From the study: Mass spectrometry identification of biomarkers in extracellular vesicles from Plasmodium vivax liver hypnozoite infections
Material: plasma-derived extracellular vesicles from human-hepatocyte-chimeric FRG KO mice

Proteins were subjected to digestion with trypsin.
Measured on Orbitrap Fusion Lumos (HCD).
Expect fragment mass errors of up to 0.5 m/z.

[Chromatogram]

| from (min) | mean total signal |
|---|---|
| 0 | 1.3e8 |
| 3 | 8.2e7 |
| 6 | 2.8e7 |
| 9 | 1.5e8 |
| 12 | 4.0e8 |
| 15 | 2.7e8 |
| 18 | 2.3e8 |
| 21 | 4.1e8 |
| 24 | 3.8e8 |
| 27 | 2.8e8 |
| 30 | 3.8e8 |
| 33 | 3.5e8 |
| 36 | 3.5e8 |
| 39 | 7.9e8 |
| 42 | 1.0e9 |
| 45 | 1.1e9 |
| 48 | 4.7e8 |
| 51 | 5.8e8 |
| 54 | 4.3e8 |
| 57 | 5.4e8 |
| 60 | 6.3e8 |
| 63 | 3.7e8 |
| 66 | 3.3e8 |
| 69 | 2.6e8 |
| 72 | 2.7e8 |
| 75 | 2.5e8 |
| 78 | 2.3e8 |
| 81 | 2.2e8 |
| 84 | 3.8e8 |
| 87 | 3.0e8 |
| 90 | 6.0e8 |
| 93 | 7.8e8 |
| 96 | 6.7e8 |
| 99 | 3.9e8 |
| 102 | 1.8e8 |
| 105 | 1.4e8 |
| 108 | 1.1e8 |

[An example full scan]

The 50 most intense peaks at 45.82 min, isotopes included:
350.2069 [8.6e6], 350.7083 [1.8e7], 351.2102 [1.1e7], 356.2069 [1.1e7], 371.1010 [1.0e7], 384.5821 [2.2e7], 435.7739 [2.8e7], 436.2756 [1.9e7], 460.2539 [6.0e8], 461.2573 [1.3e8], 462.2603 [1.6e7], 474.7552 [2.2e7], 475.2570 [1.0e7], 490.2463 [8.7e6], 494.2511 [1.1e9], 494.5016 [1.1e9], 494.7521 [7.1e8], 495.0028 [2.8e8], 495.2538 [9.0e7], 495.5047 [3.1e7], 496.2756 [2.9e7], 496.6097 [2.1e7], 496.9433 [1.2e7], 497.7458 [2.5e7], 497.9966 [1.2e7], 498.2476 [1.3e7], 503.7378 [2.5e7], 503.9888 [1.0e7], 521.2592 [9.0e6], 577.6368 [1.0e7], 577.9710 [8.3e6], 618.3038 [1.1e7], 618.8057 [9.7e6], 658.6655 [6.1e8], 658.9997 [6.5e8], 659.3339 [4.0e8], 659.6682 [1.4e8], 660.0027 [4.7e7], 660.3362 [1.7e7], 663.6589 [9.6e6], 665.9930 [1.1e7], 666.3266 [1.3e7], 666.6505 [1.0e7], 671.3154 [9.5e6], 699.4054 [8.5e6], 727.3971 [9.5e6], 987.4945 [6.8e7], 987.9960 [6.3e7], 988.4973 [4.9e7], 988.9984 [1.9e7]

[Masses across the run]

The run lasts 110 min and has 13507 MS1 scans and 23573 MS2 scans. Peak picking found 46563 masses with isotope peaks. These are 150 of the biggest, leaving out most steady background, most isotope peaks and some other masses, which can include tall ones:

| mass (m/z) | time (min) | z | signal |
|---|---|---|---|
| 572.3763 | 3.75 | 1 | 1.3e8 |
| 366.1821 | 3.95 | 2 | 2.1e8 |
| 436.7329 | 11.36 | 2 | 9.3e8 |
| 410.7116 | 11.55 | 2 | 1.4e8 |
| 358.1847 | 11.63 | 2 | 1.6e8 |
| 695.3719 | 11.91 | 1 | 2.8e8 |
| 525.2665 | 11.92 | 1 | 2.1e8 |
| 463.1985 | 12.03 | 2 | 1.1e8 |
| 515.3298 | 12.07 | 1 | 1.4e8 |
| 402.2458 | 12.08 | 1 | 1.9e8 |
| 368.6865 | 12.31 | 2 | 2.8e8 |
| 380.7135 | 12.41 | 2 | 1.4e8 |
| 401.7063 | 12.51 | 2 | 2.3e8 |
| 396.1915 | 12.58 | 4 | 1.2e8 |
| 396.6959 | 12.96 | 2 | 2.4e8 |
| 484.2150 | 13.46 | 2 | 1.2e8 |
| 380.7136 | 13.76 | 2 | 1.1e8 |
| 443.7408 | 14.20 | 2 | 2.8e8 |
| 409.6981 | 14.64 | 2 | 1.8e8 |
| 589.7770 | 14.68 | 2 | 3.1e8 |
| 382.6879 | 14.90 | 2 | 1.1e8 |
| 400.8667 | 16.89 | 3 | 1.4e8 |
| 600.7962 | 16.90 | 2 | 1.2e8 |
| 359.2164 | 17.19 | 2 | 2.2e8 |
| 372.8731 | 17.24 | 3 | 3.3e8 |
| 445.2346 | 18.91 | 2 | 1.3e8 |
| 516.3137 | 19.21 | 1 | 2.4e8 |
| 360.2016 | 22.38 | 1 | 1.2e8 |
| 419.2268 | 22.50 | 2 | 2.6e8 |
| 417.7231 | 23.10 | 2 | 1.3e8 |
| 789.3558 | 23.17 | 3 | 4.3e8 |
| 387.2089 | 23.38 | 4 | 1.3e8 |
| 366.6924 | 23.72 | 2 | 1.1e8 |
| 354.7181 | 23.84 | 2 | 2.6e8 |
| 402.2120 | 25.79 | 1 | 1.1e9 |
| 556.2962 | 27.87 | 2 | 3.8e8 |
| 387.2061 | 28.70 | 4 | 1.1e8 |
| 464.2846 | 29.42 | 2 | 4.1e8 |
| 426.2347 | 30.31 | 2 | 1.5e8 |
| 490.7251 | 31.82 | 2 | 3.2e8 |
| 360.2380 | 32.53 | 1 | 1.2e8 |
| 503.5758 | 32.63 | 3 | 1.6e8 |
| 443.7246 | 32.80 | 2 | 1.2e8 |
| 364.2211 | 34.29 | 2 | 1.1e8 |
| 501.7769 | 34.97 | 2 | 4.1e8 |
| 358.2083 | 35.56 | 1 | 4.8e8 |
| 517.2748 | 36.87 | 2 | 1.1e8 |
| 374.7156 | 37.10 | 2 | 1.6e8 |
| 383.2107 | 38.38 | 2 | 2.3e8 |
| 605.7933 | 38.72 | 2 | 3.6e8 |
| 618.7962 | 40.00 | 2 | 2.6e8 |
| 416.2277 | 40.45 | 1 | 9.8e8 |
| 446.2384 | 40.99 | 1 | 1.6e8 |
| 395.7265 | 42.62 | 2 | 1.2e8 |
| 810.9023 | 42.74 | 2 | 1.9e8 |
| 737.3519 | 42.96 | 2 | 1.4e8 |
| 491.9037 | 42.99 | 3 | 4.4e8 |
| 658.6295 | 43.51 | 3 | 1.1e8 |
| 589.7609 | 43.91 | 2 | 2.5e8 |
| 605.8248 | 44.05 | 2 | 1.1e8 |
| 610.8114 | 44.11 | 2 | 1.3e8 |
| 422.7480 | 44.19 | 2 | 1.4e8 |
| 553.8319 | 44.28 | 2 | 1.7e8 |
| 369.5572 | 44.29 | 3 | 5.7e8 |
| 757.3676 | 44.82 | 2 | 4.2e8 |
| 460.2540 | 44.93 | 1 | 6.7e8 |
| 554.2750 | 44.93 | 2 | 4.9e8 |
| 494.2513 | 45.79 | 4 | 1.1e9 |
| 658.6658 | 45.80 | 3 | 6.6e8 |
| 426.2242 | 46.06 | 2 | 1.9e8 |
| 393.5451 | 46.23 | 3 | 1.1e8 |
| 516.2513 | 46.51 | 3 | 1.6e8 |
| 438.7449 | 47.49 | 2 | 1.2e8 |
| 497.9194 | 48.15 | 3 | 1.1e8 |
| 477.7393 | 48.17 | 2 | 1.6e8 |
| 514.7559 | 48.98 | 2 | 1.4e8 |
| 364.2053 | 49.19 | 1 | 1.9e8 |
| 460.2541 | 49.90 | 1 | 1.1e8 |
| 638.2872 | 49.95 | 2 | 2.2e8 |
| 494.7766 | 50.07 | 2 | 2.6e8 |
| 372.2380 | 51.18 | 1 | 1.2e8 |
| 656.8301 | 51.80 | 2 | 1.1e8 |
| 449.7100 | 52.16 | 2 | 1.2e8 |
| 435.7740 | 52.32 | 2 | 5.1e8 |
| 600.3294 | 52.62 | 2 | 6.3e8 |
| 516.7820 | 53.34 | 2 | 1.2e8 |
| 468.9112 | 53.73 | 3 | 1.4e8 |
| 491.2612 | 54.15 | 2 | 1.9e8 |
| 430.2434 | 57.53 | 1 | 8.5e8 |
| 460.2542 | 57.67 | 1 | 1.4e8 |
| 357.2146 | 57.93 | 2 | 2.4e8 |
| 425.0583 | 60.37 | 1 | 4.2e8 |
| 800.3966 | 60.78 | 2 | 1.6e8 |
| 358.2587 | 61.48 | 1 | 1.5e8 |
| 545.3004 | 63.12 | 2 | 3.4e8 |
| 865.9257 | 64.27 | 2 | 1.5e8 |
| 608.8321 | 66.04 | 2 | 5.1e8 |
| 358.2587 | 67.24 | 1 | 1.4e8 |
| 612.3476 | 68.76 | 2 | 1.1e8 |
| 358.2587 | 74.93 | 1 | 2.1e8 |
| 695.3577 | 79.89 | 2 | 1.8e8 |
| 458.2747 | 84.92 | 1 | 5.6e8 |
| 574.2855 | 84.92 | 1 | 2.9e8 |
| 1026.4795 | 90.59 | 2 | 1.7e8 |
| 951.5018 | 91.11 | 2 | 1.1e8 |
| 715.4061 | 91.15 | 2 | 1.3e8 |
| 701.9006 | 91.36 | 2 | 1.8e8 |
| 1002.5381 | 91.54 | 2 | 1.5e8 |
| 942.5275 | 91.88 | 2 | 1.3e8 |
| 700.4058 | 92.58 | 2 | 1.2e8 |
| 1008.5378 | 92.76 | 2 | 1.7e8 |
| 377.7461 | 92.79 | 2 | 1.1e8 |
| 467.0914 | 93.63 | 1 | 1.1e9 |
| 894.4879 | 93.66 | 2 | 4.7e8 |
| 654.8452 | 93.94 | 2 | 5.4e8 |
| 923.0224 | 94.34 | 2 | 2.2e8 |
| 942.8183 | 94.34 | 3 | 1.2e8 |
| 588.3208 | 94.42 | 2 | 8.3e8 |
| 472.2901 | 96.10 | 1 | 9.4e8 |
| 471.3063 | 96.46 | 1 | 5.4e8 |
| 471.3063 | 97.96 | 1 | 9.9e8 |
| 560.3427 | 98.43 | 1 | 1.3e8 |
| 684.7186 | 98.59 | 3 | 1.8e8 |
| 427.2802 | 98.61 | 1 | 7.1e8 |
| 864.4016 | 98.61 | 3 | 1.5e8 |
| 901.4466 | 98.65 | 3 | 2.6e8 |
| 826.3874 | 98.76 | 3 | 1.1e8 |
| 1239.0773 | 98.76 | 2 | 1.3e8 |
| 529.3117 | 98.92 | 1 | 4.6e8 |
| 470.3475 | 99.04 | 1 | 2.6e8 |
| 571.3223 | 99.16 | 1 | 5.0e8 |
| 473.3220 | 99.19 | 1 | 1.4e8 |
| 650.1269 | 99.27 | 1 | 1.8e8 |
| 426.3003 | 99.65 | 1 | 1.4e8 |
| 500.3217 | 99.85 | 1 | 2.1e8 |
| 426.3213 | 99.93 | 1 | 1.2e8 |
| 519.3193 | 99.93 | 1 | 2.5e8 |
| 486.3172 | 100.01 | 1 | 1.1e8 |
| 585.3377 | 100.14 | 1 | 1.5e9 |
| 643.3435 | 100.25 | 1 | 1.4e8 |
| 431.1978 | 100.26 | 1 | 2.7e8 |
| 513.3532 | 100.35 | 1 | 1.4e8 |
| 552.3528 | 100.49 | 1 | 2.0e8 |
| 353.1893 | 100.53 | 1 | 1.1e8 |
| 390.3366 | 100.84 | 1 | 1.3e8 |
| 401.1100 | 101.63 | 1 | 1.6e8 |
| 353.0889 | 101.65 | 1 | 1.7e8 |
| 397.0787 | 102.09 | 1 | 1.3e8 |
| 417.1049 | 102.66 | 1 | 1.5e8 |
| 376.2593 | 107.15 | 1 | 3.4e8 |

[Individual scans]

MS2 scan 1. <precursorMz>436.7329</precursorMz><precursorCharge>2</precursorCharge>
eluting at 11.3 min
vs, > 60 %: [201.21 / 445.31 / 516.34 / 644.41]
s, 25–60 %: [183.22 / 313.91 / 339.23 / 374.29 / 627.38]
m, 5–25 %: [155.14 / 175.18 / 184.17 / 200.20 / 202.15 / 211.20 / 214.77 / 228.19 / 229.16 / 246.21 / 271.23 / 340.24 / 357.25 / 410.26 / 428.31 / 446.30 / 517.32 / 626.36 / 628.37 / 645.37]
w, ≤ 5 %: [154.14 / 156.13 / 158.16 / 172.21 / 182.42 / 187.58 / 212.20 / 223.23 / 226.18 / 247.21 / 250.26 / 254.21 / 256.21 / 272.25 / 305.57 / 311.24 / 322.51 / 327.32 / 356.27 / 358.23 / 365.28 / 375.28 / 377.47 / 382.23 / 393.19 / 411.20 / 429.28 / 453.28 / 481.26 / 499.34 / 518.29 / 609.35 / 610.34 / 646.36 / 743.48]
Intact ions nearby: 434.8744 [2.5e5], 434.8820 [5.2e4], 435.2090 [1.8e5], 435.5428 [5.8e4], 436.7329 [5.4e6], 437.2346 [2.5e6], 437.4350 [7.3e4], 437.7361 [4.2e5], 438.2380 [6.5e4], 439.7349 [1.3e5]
Ions assigned: {"175.18": "y1", "201.21": "a2", "211.20": "b2-18", "223.23": "y4^2", "228.19": "y2-18", "229.16": "b2", "246.21": "y2", "339.23": "b3-18", "357.25": "b3", "358.23": "b3 isotope", "374.29": "y3", "375.28": "y3 isotope", "410.26": "b4-18", "445.31": "y4", "446.30": "y4 isotope", "516.34": "y5", "517.32": "y5 isotope", "626.36": "y6-18", "627.38": "b6", "628.37": "b6 isotope", "644.41": "y6", "645.37": "y6 isotope"}
Leading candidate: EVQAAQAR
Confidence in the match: confident

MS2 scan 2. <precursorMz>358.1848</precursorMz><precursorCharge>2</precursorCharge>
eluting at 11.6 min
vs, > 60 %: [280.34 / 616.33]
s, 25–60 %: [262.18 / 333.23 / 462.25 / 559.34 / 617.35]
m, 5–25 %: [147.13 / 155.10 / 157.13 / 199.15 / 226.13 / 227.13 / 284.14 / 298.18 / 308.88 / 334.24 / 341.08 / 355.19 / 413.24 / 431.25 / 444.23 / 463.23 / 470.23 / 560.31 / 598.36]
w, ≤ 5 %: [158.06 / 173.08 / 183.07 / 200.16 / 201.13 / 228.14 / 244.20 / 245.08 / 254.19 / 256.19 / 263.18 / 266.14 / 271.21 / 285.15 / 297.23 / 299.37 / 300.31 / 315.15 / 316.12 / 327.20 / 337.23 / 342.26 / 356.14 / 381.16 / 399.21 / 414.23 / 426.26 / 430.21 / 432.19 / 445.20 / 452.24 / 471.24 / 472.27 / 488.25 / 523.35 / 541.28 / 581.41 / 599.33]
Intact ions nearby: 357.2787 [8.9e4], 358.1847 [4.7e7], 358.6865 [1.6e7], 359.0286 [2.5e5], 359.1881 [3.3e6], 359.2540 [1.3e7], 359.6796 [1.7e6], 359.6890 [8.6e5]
Ions assigned: {"147.13": "y1", "157.13": "b2", "226.13": "a3", "244.20": "y2-18", "262.18": "y2", "280.34": "y5^2", "315.15": "y3-18", "316.12": "y3-17", "333.23": "y3", "355.19": "a4", "444.23": "y4-18", "462.25": "y4", "463.23": "y4 isotope", "559.34": "y5", "560.31": "y5 isotope", "598.36": "y6-18", "616.33": "y6", "617.35": "y6 isotope"}
Leading candidate: VGPEADK
Confidence in the match: confident

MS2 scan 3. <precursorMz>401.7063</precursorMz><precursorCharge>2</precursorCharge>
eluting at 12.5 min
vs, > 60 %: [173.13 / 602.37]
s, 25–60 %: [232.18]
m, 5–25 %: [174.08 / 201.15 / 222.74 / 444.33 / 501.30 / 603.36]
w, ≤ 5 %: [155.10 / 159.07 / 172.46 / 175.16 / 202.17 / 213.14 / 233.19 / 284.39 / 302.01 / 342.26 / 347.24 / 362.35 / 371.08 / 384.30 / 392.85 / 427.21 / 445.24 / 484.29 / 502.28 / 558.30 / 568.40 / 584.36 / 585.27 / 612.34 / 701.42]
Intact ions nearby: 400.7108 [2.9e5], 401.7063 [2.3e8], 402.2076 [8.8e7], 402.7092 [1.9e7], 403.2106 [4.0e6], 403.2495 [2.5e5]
Ions assigned: {"173.13": "a2", "175.16": "y1", "201.15": "b2", "222.74": "y4^2", "232.18": "y2", "347.24": "y3", "392.85": "prec-18^2", "444.33": "y4", "445.24": "y4 isotope", "501.30": "y5", "502.28": "y5 isotope", "585.27": "y6-17", "602.37": "y6", "603.36": "y6 isotope"}
Leading candidate: TVTGPDGR
Confidence in the match: confident

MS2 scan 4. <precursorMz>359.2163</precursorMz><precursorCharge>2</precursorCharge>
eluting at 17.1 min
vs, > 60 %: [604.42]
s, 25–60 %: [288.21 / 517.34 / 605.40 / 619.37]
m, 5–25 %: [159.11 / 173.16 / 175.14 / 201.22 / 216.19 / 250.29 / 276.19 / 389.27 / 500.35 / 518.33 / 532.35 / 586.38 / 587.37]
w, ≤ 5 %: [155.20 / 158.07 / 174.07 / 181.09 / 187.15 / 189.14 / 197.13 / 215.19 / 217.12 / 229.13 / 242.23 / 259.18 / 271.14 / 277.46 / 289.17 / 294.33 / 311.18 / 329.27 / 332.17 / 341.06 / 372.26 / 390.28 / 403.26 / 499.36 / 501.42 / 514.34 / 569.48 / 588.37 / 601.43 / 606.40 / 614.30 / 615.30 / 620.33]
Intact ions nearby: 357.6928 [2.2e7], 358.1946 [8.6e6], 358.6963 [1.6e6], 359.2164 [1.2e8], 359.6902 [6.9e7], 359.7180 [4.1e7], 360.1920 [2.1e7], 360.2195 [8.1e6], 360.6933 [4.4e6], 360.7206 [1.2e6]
Ions assigned: {"173.16": "a2", "175.14": "y1", "201.22": "b2", "259.18": "y5^2", "288.21": "y2", "329.27": "b4", "372.26": "y3-17", "389.27": "y3", "390.28": "y3 isotope", "499.36": "y5-18", "500.35": "y5-17", "501.42": "y5-17 isotope", "517.34": "y5", "518.33": "y5 isotope", "586.38": "y6-18", "587.37": "y6-17", "588.37": "y6-17 isotope", "604.42": "y6", "605.40": "y6 isotope"}
Leading candidate: LSGATIR
Confidence in the match: tentative
Alternative assignments: LSGATLR, tentative

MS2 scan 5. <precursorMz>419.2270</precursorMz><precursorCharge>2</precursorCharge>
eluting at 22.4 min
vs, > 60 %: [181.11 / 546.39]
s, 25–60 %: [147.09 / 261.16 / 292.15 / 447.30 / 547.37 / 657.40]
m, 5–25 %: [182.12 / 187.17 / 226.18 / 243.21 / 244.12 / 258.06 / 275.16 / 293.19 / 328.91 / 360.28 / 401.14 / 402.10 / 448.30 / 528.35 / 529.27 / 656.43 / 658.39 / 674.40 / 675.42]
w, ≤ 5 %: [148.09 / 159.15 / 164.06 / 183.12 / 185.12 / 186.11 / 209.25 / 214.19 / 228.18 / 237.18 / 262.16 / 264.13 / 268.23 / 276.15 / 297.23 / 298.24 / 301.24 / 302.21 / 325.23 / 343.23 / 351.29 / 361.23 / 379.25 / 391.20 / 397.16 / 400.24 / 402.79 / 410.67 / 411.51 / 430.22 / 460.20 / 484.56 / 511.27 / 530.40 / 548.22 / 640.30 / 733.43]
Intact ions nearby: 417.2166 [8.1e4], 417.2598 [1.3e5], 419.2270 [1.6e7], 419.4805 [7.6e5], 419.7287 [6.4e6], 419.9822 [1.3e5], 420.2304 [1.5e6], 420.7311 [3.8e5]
Ions assigned: {"147.09": "y1", "243.21": "y2-18", "244.12": "y2-17", "261.16": "y2", "264.13": "a2", "275.16": "b2-17", "292.15": "b2", "328.91": "y6-18^2", "343.23": "y3-17", "360.28": "y3", "361.23": "y3 isotope", "391.20": "b3", "430.22": "y4-17", "447.30": "y4", "448.30": "y4 isotope", "460.20": "b4-18", "528.35": "y5-18", "529.27": "y5-17", "530.40": "y5-17 isotope", "546.39": "y5", "547.37": "y5 isotope", "656.43": "y6-18", "657.40": "y6-17", "658.39": "y6-17 isotope", "674.40": "y6", "675.42": "y6 isotope"}
Leading candidate: YQVSVNK
Confidence in the match: confident

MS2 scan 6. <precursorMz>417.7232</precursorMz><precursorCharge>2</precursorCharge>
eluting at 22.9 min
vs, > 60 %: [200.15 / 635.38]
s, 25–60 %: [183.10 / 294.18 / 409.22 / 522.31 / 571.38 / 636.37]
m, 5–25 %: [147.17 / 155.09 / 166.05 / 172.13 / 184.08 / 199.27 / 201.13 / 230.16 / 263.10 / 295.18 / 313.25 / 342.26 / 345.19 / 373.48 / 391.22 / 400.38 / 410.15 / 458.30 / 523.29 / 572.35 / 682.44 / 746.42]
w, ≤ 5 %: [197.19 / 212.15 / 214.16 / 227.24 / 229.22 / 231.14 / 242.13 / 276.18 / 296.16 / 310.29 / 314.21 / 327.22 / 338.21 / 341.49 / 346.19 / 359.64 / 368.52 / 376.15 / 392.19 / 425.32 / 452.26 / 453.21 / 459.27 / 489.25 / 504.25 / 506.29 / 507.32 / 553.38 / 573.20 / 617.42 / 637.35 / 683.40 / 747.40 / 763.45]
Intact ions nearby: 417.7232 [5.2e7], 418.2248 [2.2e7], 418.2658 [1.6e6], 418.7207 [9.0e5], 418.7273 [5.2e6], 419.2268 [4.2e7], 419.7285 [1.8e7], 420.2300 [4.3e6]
Ions assigned: {"147.17": "y1", "172.13": "a2", "183.10": "b2-17", "200.15": "b2", "276.18": "y2-18", "294.18": "y2", "313.25": "b3", "373.48": "y6-18^2", "391.22": "y3-18", "504.25": "y4-18", "522.31": "y4", "617.42": "y5-18", "635.38": "y5", "636.37": "y5 isotope", "746.42": "y6-17", "747.40": "y6-17 isotope"}
Leading candidate: AQLIDM(ox)K
Confidence in the match: confident

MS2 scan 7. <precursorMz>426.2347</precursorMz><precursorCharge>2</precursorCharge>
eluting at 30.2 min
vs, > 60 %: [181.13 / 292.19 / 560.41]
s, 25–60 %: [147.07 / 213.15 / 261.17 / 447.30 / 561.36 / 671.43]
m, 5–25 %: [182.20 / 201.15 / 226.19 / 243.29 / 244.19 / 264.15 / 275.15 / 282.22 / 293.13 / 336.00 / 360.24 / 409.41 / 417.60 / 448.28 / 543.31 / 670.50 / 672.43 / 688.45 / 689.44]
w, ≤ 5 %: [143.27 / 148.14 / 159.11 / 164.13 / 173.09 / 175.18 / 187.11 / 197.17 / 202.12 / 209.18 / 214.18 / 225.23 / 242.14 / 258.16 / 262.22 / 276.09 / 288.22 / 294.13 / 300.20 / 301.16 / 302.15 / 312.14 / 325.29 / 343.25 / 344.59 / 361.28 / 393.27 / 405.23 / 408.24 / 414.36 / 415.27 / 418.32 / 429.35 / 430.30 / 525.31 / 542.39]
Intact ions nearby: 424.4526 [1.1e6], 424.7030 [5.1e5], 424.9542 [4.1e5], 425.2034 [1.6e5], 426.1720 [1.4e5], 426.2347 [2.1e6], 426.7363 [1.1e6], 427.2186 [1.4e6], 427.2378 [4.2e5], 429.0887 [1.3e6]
Ions assigned: {"147.07": "y1", "244.19": "y2-17", "261.17": "y2", "264.15": "a2", "275.15": "b2-17", "292.19": "b2", "343.25": "y3-17", "360.24": "y3", "361.28": "y3 isotope", "405.23": "b3", "429.35": "y4-18", "430.30": "y4-17", "447.30": "y4", "448.28": "y4 isotope", "542.39": "y5-18", "543.31": "y5-17", "560.41": "y5", "561.36": "y5 isotope", "670.50": "y6-18", "671.43": "y6-17", "672.43": "y6-17 isotope", "688.45": "y6", "689.44": "y6 isotope"}
Leading candidate: YQISVNK
Confidence in the match: confident

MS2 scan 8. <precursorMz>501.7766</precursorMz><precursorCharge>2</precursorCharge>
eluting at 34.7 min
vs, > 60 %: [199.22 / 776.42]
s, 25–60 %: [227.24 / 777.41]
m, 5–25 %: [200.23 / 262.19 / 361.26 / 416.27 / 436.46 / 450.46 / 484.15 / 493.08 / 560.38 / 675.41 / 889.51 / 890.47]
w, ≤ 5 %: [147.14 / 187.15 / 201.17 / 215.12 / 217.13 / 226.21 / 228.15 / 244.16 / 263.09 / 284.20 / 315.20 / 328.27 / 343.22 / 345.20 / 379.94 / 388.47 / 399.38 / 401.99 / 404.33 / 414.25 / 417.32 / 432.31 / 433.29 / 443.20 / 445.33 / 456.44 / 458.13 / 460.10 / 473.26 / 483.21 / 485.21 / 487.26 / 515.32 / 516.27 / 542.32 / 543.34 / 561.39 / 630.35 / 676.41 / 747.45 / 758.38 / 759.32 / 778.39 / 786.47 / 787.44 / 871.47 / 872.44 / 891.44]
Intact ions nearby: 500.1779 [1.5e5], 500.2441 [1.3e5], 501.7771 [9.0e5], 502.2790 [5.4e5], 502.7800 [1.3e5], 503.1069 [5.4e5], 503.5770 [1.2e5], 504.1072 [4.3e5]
Ions assigned: {"147.14": "y1", "199.22": "a2", "227.24": "b2", "244.16": "y2-18", "262.19": "y2", "328.27": "b3", "361.26": "y3", "414.25": "y4-18", "432.31": "y4", "433.29": "y4 isotope", "436.46": "y8-18^2", "445.33": "y8^2", "493.08": "prec-18^2", "560.38": "y5", "561.39": "y5 isotope", "675.41": "y6", "676.41": "y6 isotope", "758.38": "y7-18", "776.42": "y7", "777.41": "y7 isotope", "871.47": "y8-18", "889.51": "y8", "890.47": "y8 isotope"}
Leading candidate: LLTDQAVDK
Confidence in the match: confident

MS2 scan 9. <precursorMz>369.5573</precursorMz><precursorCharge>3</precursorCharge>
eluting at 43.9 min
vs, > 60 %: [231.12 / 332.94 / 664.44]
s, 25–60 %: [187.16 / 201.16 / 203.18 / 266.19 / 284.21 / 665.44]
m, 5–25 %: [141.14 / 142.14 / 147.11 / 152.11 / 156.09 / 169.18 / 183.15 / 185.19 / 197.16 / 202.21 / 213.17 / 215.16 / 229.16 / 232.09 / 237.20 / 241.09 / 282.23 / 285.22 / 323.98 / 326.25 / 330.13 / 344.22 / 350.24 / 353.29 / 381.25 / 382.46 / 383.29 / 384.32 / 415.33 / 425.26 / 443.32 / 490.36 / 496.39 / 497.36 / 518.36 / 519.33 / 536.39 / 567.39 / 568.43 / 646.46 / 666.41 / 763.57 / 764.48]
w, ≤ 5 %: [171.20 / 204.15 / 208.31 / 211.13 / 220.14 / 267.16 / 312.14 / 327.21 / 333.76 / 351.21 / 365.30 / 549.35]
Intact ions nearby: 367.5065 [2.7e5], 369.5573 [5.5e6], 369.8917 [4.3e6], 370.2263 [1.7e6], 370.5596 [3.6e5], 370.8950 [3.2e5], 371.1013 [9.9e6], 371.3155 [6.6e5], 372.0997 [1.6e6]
Ions assigned: {"147.11": "y1", "187.16": "a2", "197.16": "b2-18", "215.16": "b2", "266.19": "y2-18", "284.21": "y2", "326.25": "b3-18", "332.94": "y6^2", "344.22": "b3", "365.30": "y3-18", "383.29": "y3", "384.32": "y3 isotope", "415.33": "a4", "425.26": "b4-18", "443.32": "b4", "496.39": "y4", "567.39": "y5", "664.44": "y6", "665.44": "y6 isotope", "763.57": "y7"}
Leading candidate: LTEVPALVHK
Confidence in the match: confident

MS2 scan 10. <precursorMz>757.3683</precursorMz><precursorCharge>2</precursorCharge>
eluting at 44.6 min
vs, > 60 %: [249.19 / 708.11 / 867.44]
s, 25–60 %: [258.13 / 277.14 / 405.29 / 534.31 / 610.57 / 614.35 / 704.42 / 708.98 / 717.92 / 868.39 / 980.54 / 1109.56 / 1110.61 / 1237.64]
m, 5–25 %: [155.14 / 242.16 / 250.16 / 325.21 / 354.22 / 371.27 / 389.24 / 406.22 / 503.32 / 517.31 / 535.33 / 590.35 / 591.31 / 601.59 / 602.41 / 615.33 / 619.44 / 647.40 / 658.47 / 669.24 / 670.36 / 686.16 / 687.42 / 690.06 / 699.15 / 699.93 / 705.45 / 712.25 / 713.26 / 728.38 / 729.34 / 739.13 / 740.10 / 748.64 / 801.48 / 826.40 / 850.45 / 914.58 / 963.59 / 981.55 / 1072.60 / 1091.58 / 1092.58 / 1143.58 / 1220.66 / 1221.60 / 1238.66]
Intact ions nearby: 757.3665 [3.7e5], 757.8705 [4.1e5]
Ions assigned: {"249.19": "a2", "277.14": "b2", "371.27": "y3-18", "389.24": "y3", "405.29": "b3", "406.22": "b3 isotope", "503.32": "y4", "517.31": "b4-17", "534.31": "b4", "535.33": "b4 isotope", "590.35": "y5", "591.31": "y5 isotope", "619.44": "a5 or y10^2", "647.40": "b5", "704.42": "y6", "705.45": "y6 isotope", "748.64": "prec-18^2", "850.45": "y7-17", "867.44": "y7", "868.39": "y7 isotope", "963.59": "y8-17", "980.54": "y8", "981.55": "y8 isotope", "1091.58": "y9-18", "1092.58": "y9-17", "1109.56": "y9", "1110.61": "y9 isotope", "1220.66": "y10-17", "1237.64": "y10", "1238.66": "y10 isotope"}
Leading candidate: YLQEIYNSNNQK
Confidence in the match: confident

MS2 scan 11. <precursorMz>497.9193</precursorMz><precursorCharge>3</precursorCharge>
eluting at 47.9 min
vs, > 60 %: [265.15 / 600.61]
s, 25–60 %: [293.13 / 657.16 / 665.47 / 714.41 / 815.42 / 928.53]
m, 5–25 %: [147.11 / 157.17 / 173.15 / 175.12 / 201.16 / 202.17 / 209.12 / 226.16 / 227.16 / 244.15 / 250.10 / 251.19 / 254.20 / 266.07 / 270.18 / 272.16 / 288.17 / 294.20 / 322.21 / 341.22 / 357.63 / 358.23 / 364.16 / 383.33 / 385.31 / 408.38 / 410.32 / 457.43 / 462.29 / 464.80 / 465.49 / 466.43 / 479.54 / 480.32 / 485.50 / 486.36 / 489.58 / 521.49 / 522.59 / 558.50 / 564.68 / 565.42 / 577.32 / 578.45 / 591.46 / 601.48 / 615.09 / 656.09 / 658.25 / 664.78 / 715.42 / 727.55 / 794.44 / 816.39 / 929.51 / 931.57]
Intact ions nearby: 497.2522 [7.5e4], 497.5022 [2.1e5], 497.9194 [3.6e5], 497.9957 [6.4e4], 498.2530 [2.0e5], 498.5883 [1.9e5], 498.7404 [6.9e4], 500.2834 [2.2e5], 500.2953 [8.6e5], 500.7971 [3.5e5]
Ions assigned: {"157.17": "y1-18", "175.12": "y1", "265.15": "a2", "270.18": "y2-18", "288.17": "y2", "293.13": "b2", "357.63": "y6^2", "364.16": "b3", "408.38": "y7^2", "462.29": "y4", "464.80": "y8^2", "521.49": "y9^2", "577.32": "y5", "578.45": "y5 isotope", "600.61": "y11^2", "664.78": "y12^2", "714.41": "y6", "715.42": "y6 isotope", "815.42": "y7", "816.39": "y7 isotope", "928.53": "y8", "929.51": "y8 isotope"}
Leading candidate: YEASILTHDSSIR
Confidence in the match: confident

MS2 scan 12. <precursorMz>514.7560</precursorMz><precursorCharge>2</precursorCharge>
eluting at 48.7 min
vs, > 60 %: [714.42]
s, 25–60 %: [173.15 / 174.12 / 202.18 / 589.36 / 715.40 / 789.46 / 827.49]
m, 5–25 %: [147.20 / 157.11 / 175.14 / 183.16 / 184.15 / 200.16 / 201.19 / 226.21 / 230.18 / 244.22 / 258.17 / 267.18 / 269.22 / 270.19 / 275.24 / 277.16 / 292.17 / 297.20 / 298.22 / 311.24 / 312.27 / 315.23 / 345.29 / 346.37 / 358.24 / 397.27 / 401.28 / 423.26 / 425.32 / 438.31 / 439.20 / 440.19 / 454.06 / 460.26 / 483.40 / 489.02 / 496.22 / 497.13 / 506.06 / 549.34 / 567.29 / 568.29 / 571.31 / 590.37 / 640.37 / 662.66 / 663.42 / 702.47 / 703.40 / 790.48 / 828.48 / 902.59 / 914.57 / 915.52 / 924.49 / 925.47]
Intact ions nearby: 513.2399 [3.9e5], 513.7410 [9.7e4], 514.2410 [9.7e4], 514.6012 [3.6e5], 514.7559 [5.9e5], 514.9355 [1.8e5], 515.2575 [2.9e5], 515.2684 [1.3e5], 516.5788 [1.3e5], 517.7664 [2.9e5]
Ions assigned: {"147.20": "y1", "174.12": "a2", "184.15": "b2-18", "202.18": "b2", "258.17": "y2-17", "275.24": "y2", "297.20": "b3-18", "315.23": "b3", "438.31": "y3", "439.20": "y3 isotope", "506.06": "prec-18^2", "549.34": "y4-18", "567.29": "y4", "568.29": "y4 isotope", "714.42": "y5", "715.40": "y5 isotope", "827.49": "y6", "828.48": "y6 isotope", "914.57": "y7", "915.52": "y7 isotope"}
Leading candidate: NSLFEYQK
Confidence in the match: confident

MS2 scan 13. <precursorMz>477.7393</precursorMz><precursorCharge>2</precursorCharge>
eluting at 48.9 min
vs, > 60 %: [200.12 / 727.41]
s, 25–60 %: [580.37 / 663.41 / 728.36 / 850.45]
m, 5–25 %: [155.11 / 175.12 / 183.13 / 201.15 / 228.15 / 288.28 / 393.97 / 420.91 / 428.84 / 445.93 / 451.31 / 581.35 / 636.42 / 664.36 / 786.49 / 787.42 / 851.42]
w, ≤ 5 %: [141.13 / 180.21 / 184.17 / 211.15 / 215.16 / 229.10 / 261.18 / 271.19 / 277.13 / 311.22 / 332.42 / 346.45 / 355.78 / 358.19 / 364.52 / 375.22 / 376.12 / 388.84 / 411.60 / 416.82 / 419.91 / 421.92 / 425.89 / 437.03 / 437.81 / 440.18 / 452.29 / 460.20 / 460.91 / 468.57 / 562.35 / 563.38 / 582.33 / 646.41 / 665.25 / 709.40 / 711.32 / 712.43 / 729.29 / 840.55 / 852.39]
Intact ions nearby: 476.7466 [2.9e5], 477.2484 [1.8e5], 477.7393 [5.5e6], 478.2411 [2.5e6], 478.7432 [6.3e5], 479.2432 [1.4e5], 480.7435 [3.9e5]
Ions assigned: {"175.12": "y1", "200.12": "a2", "211.15": "b2-17", "228.15": "b2", "271.19": "y2-17", "288.28": "y2", "358.19": "b3-17", "375.22": "b3", "420.91": "y6^2", "451.31": "y3", "452.29": "y3 isotope", "562.35": "y4-18", "580.37": "y4", "581.35": "y4 isotope", "709.40": "y5-18", "727.41": "y5", "728.36": "y5 isotope", "840.55": "y6"}
Leading candidate: NIM(ox)EYLR
Confidence in the match: confident

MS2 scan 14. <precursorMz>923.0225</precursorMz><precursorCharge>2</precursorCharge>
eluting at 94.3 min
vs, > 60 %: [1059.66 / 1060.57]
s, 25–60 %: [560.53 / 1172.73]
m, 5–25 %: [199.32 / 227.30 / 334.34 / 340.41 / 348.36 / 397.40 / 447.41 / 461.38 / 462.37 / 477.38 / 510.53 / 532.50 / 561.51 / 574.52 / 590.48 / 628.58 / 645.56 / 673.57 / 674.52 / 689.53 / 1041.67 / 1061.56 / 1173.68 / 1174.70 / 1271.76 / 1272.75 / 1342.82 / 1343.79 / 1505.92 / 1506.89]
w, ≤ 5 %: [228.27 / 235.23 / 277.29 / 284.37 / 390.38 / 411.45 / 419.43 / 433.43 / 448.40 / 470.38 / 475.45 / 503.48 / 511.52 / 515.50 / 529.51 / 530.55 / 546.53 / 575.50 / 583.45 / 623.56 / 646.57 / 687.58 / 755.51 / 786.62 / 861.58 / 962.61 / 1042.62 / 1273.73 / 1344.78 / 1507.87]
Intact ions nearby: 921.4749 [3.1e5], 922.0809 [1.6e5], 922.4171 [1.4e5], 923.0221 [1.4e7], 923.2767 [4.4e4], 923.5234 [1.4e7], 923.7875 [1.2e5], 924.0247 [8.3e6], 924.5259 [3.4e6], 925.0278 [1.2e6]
Ions assigned: {"199.32": "a2", "227.30": "b2", "340.41": "b3", "475.45": "a4", "477.38": "y5", "503.48": "b4", "530.55": "y11^2", "546.53": "a5", "574.52": "b5", "575.50": "b5 isotope", "590.48": "y6", "645.56": "a6", "673.57": "b6", "674.52": "b6 isotope", "689.53": "y7", "786.62": "b7", "861.58": "y9", "962.61": "y10", "1059.66": "y11", "1060.57": "y11 isotope", "1172.73": "y12", "1173.68": "y12 isotope", "1271.76": "y13", "1272.75": "y13 isotope", "1342.82": "y14", "1343.79": "y14 isotope", "1505.92": "y15", "1506.89": "y15 isotope"}
Leading candidate: LLIYAVLPTGDVIGDSAK
Confidence in the match: confident

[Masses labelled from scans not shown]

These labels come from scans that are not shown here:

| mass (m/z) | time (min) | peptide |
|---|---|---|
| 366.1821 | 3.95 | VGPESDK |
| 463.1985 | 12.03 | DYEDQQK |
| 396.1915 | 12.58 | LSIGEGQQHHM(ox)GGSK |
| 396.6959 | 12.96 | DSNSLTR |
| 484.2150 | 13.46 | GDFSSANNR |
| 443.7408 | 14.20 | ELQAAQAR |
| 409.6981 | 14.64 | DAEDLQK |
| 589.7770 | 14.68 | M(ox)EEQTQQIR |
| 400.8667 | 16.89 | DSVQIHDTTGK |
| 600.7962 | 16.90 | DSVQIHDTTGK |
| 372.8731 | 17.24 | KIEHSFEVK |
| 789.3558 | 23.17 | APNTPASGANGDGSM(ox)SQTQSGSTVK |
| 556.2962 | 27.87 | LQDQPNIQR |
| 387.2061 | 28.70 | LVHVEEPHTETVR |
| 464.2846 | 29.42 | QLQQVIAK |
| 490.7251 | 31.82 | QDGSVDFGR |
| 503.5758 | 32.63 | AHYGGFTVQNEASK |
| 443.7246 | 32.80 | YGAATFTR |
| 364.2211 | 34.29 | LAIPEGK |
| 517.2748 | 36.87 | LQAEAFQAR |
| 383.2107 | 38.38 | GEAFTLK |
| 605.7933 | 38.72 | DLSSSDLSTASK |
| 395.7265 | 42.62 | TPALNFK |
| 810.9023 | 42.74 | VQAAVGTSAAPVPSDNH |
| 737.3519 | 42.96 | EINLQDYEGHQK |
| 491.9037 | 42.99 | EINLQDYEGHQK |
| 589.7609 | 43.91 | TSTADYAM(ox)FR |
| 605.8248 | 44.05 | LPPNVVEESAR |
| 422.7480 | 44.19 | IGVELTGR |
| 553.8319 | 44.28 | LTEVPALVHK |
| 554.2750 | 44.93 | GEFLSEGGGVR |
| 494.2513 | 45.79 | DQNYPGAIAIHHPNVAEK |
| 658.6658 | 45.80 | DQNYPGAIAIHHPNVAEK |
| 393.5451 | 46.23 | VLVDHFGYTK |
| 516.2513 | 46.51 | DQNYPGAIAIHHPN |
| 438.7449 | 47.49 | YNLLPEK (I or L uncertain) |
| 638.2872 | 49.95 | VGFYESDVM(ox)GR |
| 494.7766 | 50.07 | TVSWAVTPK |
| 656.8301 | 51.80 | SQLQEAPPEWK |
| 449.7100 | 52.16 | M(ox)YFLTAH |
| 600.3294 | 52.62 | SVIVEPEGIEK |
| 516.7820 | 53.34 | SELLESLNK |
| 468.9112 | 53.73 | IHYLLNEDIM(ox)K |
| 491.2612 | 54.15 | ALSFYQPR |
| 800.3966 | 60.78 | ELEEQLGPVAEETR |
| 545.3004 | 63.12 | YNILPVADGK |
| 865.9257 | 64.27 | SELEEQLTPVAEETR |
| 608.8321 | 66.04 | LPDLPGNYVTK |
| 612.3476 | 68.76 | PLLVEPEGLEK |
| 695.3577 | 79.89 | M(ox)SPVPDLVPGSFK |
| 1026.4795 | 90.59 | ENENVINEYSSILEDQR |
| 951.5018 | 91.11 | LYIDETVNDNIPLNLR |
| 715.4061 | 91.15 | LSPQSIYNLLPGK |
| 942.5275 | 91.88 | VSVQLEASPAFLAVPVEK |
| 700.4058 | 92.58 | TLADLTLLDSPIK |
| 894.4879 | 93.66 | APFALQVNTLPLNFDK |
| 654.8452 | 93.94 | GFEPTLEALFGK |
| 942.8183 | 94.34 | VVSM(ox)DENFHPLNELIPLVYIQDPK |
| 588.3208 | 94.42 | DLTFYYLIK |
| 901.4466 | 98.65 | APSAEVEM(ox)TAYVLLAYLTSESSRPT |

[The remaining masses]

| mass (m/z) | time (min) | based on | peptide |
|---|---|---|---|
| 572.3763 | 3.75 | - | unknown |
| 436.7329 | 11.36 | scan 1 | EVQAAQAR |
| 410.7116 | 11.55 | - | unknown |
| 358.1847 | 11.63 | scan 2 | VGPEADK |
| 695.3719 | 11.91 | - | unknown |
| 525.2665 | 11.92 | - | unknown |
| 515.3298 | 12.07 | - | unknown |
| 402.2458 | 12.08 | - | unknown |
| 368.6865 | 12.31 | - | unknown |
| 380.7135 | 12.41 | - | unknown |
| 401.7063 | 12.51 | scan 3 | TVTGPDGR |
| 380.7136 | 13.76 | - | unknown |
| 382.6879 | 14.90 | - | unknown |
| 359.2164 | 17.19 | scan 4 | LSGATIR (I or L uncertain) |
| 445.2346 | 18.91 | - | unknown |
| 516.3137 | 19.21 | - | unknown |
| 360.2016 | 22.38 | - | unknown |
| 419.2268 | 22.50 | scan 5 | YQVSVNK |
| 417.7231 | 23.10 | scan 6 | AQLIDM(ox)K |
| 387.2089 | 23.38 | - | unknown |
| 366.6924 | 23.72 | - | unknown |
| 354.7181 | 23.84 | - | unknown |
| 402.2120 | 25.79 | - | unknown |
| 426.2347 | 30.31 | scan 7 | YQISVNK |
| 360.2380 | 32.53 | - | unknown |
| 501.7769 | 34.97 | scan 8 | LLTDQAVDK |
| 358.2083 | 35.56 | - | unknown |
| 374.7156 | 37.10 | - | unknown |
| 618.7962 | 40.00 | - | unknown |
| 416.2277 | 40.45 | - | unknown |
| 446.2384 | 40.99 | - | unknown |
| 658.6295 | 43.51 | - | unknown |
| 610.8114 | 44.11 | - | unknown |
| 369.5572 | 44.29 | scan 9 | LTEVPALVHK |
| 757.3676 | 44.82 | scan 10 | YLQEIYNSNNQK |
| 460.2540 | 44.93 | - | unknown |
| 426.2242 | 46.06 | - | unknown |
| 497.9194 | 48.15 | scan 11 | YEASILTHDSSIR |
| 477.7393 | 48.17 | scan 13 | NIM(ox)EYLR |
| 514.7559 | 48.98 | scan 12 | NSLFEYQK |
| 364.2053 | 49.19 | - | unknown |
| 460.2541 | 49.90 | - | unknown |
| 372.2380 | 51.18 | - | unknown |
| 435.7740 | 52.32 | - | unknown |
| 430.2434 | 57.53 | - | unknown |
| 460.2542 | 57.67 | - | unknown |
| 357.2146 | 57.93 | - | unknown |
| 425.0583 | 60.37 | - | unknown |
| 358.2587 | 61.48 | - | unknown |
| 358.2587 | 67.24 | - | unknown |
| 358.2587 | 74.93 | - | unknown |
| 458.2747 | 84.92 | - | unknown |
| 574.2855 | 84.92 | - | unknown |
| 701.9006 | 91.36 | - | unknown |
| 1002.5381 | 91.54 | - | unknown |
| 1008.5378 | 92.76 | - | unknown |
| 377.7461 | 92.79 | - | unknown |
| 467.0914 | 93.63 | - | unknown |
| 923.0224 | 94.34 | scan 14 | LLIYAVLPTGDVIGDSAK |
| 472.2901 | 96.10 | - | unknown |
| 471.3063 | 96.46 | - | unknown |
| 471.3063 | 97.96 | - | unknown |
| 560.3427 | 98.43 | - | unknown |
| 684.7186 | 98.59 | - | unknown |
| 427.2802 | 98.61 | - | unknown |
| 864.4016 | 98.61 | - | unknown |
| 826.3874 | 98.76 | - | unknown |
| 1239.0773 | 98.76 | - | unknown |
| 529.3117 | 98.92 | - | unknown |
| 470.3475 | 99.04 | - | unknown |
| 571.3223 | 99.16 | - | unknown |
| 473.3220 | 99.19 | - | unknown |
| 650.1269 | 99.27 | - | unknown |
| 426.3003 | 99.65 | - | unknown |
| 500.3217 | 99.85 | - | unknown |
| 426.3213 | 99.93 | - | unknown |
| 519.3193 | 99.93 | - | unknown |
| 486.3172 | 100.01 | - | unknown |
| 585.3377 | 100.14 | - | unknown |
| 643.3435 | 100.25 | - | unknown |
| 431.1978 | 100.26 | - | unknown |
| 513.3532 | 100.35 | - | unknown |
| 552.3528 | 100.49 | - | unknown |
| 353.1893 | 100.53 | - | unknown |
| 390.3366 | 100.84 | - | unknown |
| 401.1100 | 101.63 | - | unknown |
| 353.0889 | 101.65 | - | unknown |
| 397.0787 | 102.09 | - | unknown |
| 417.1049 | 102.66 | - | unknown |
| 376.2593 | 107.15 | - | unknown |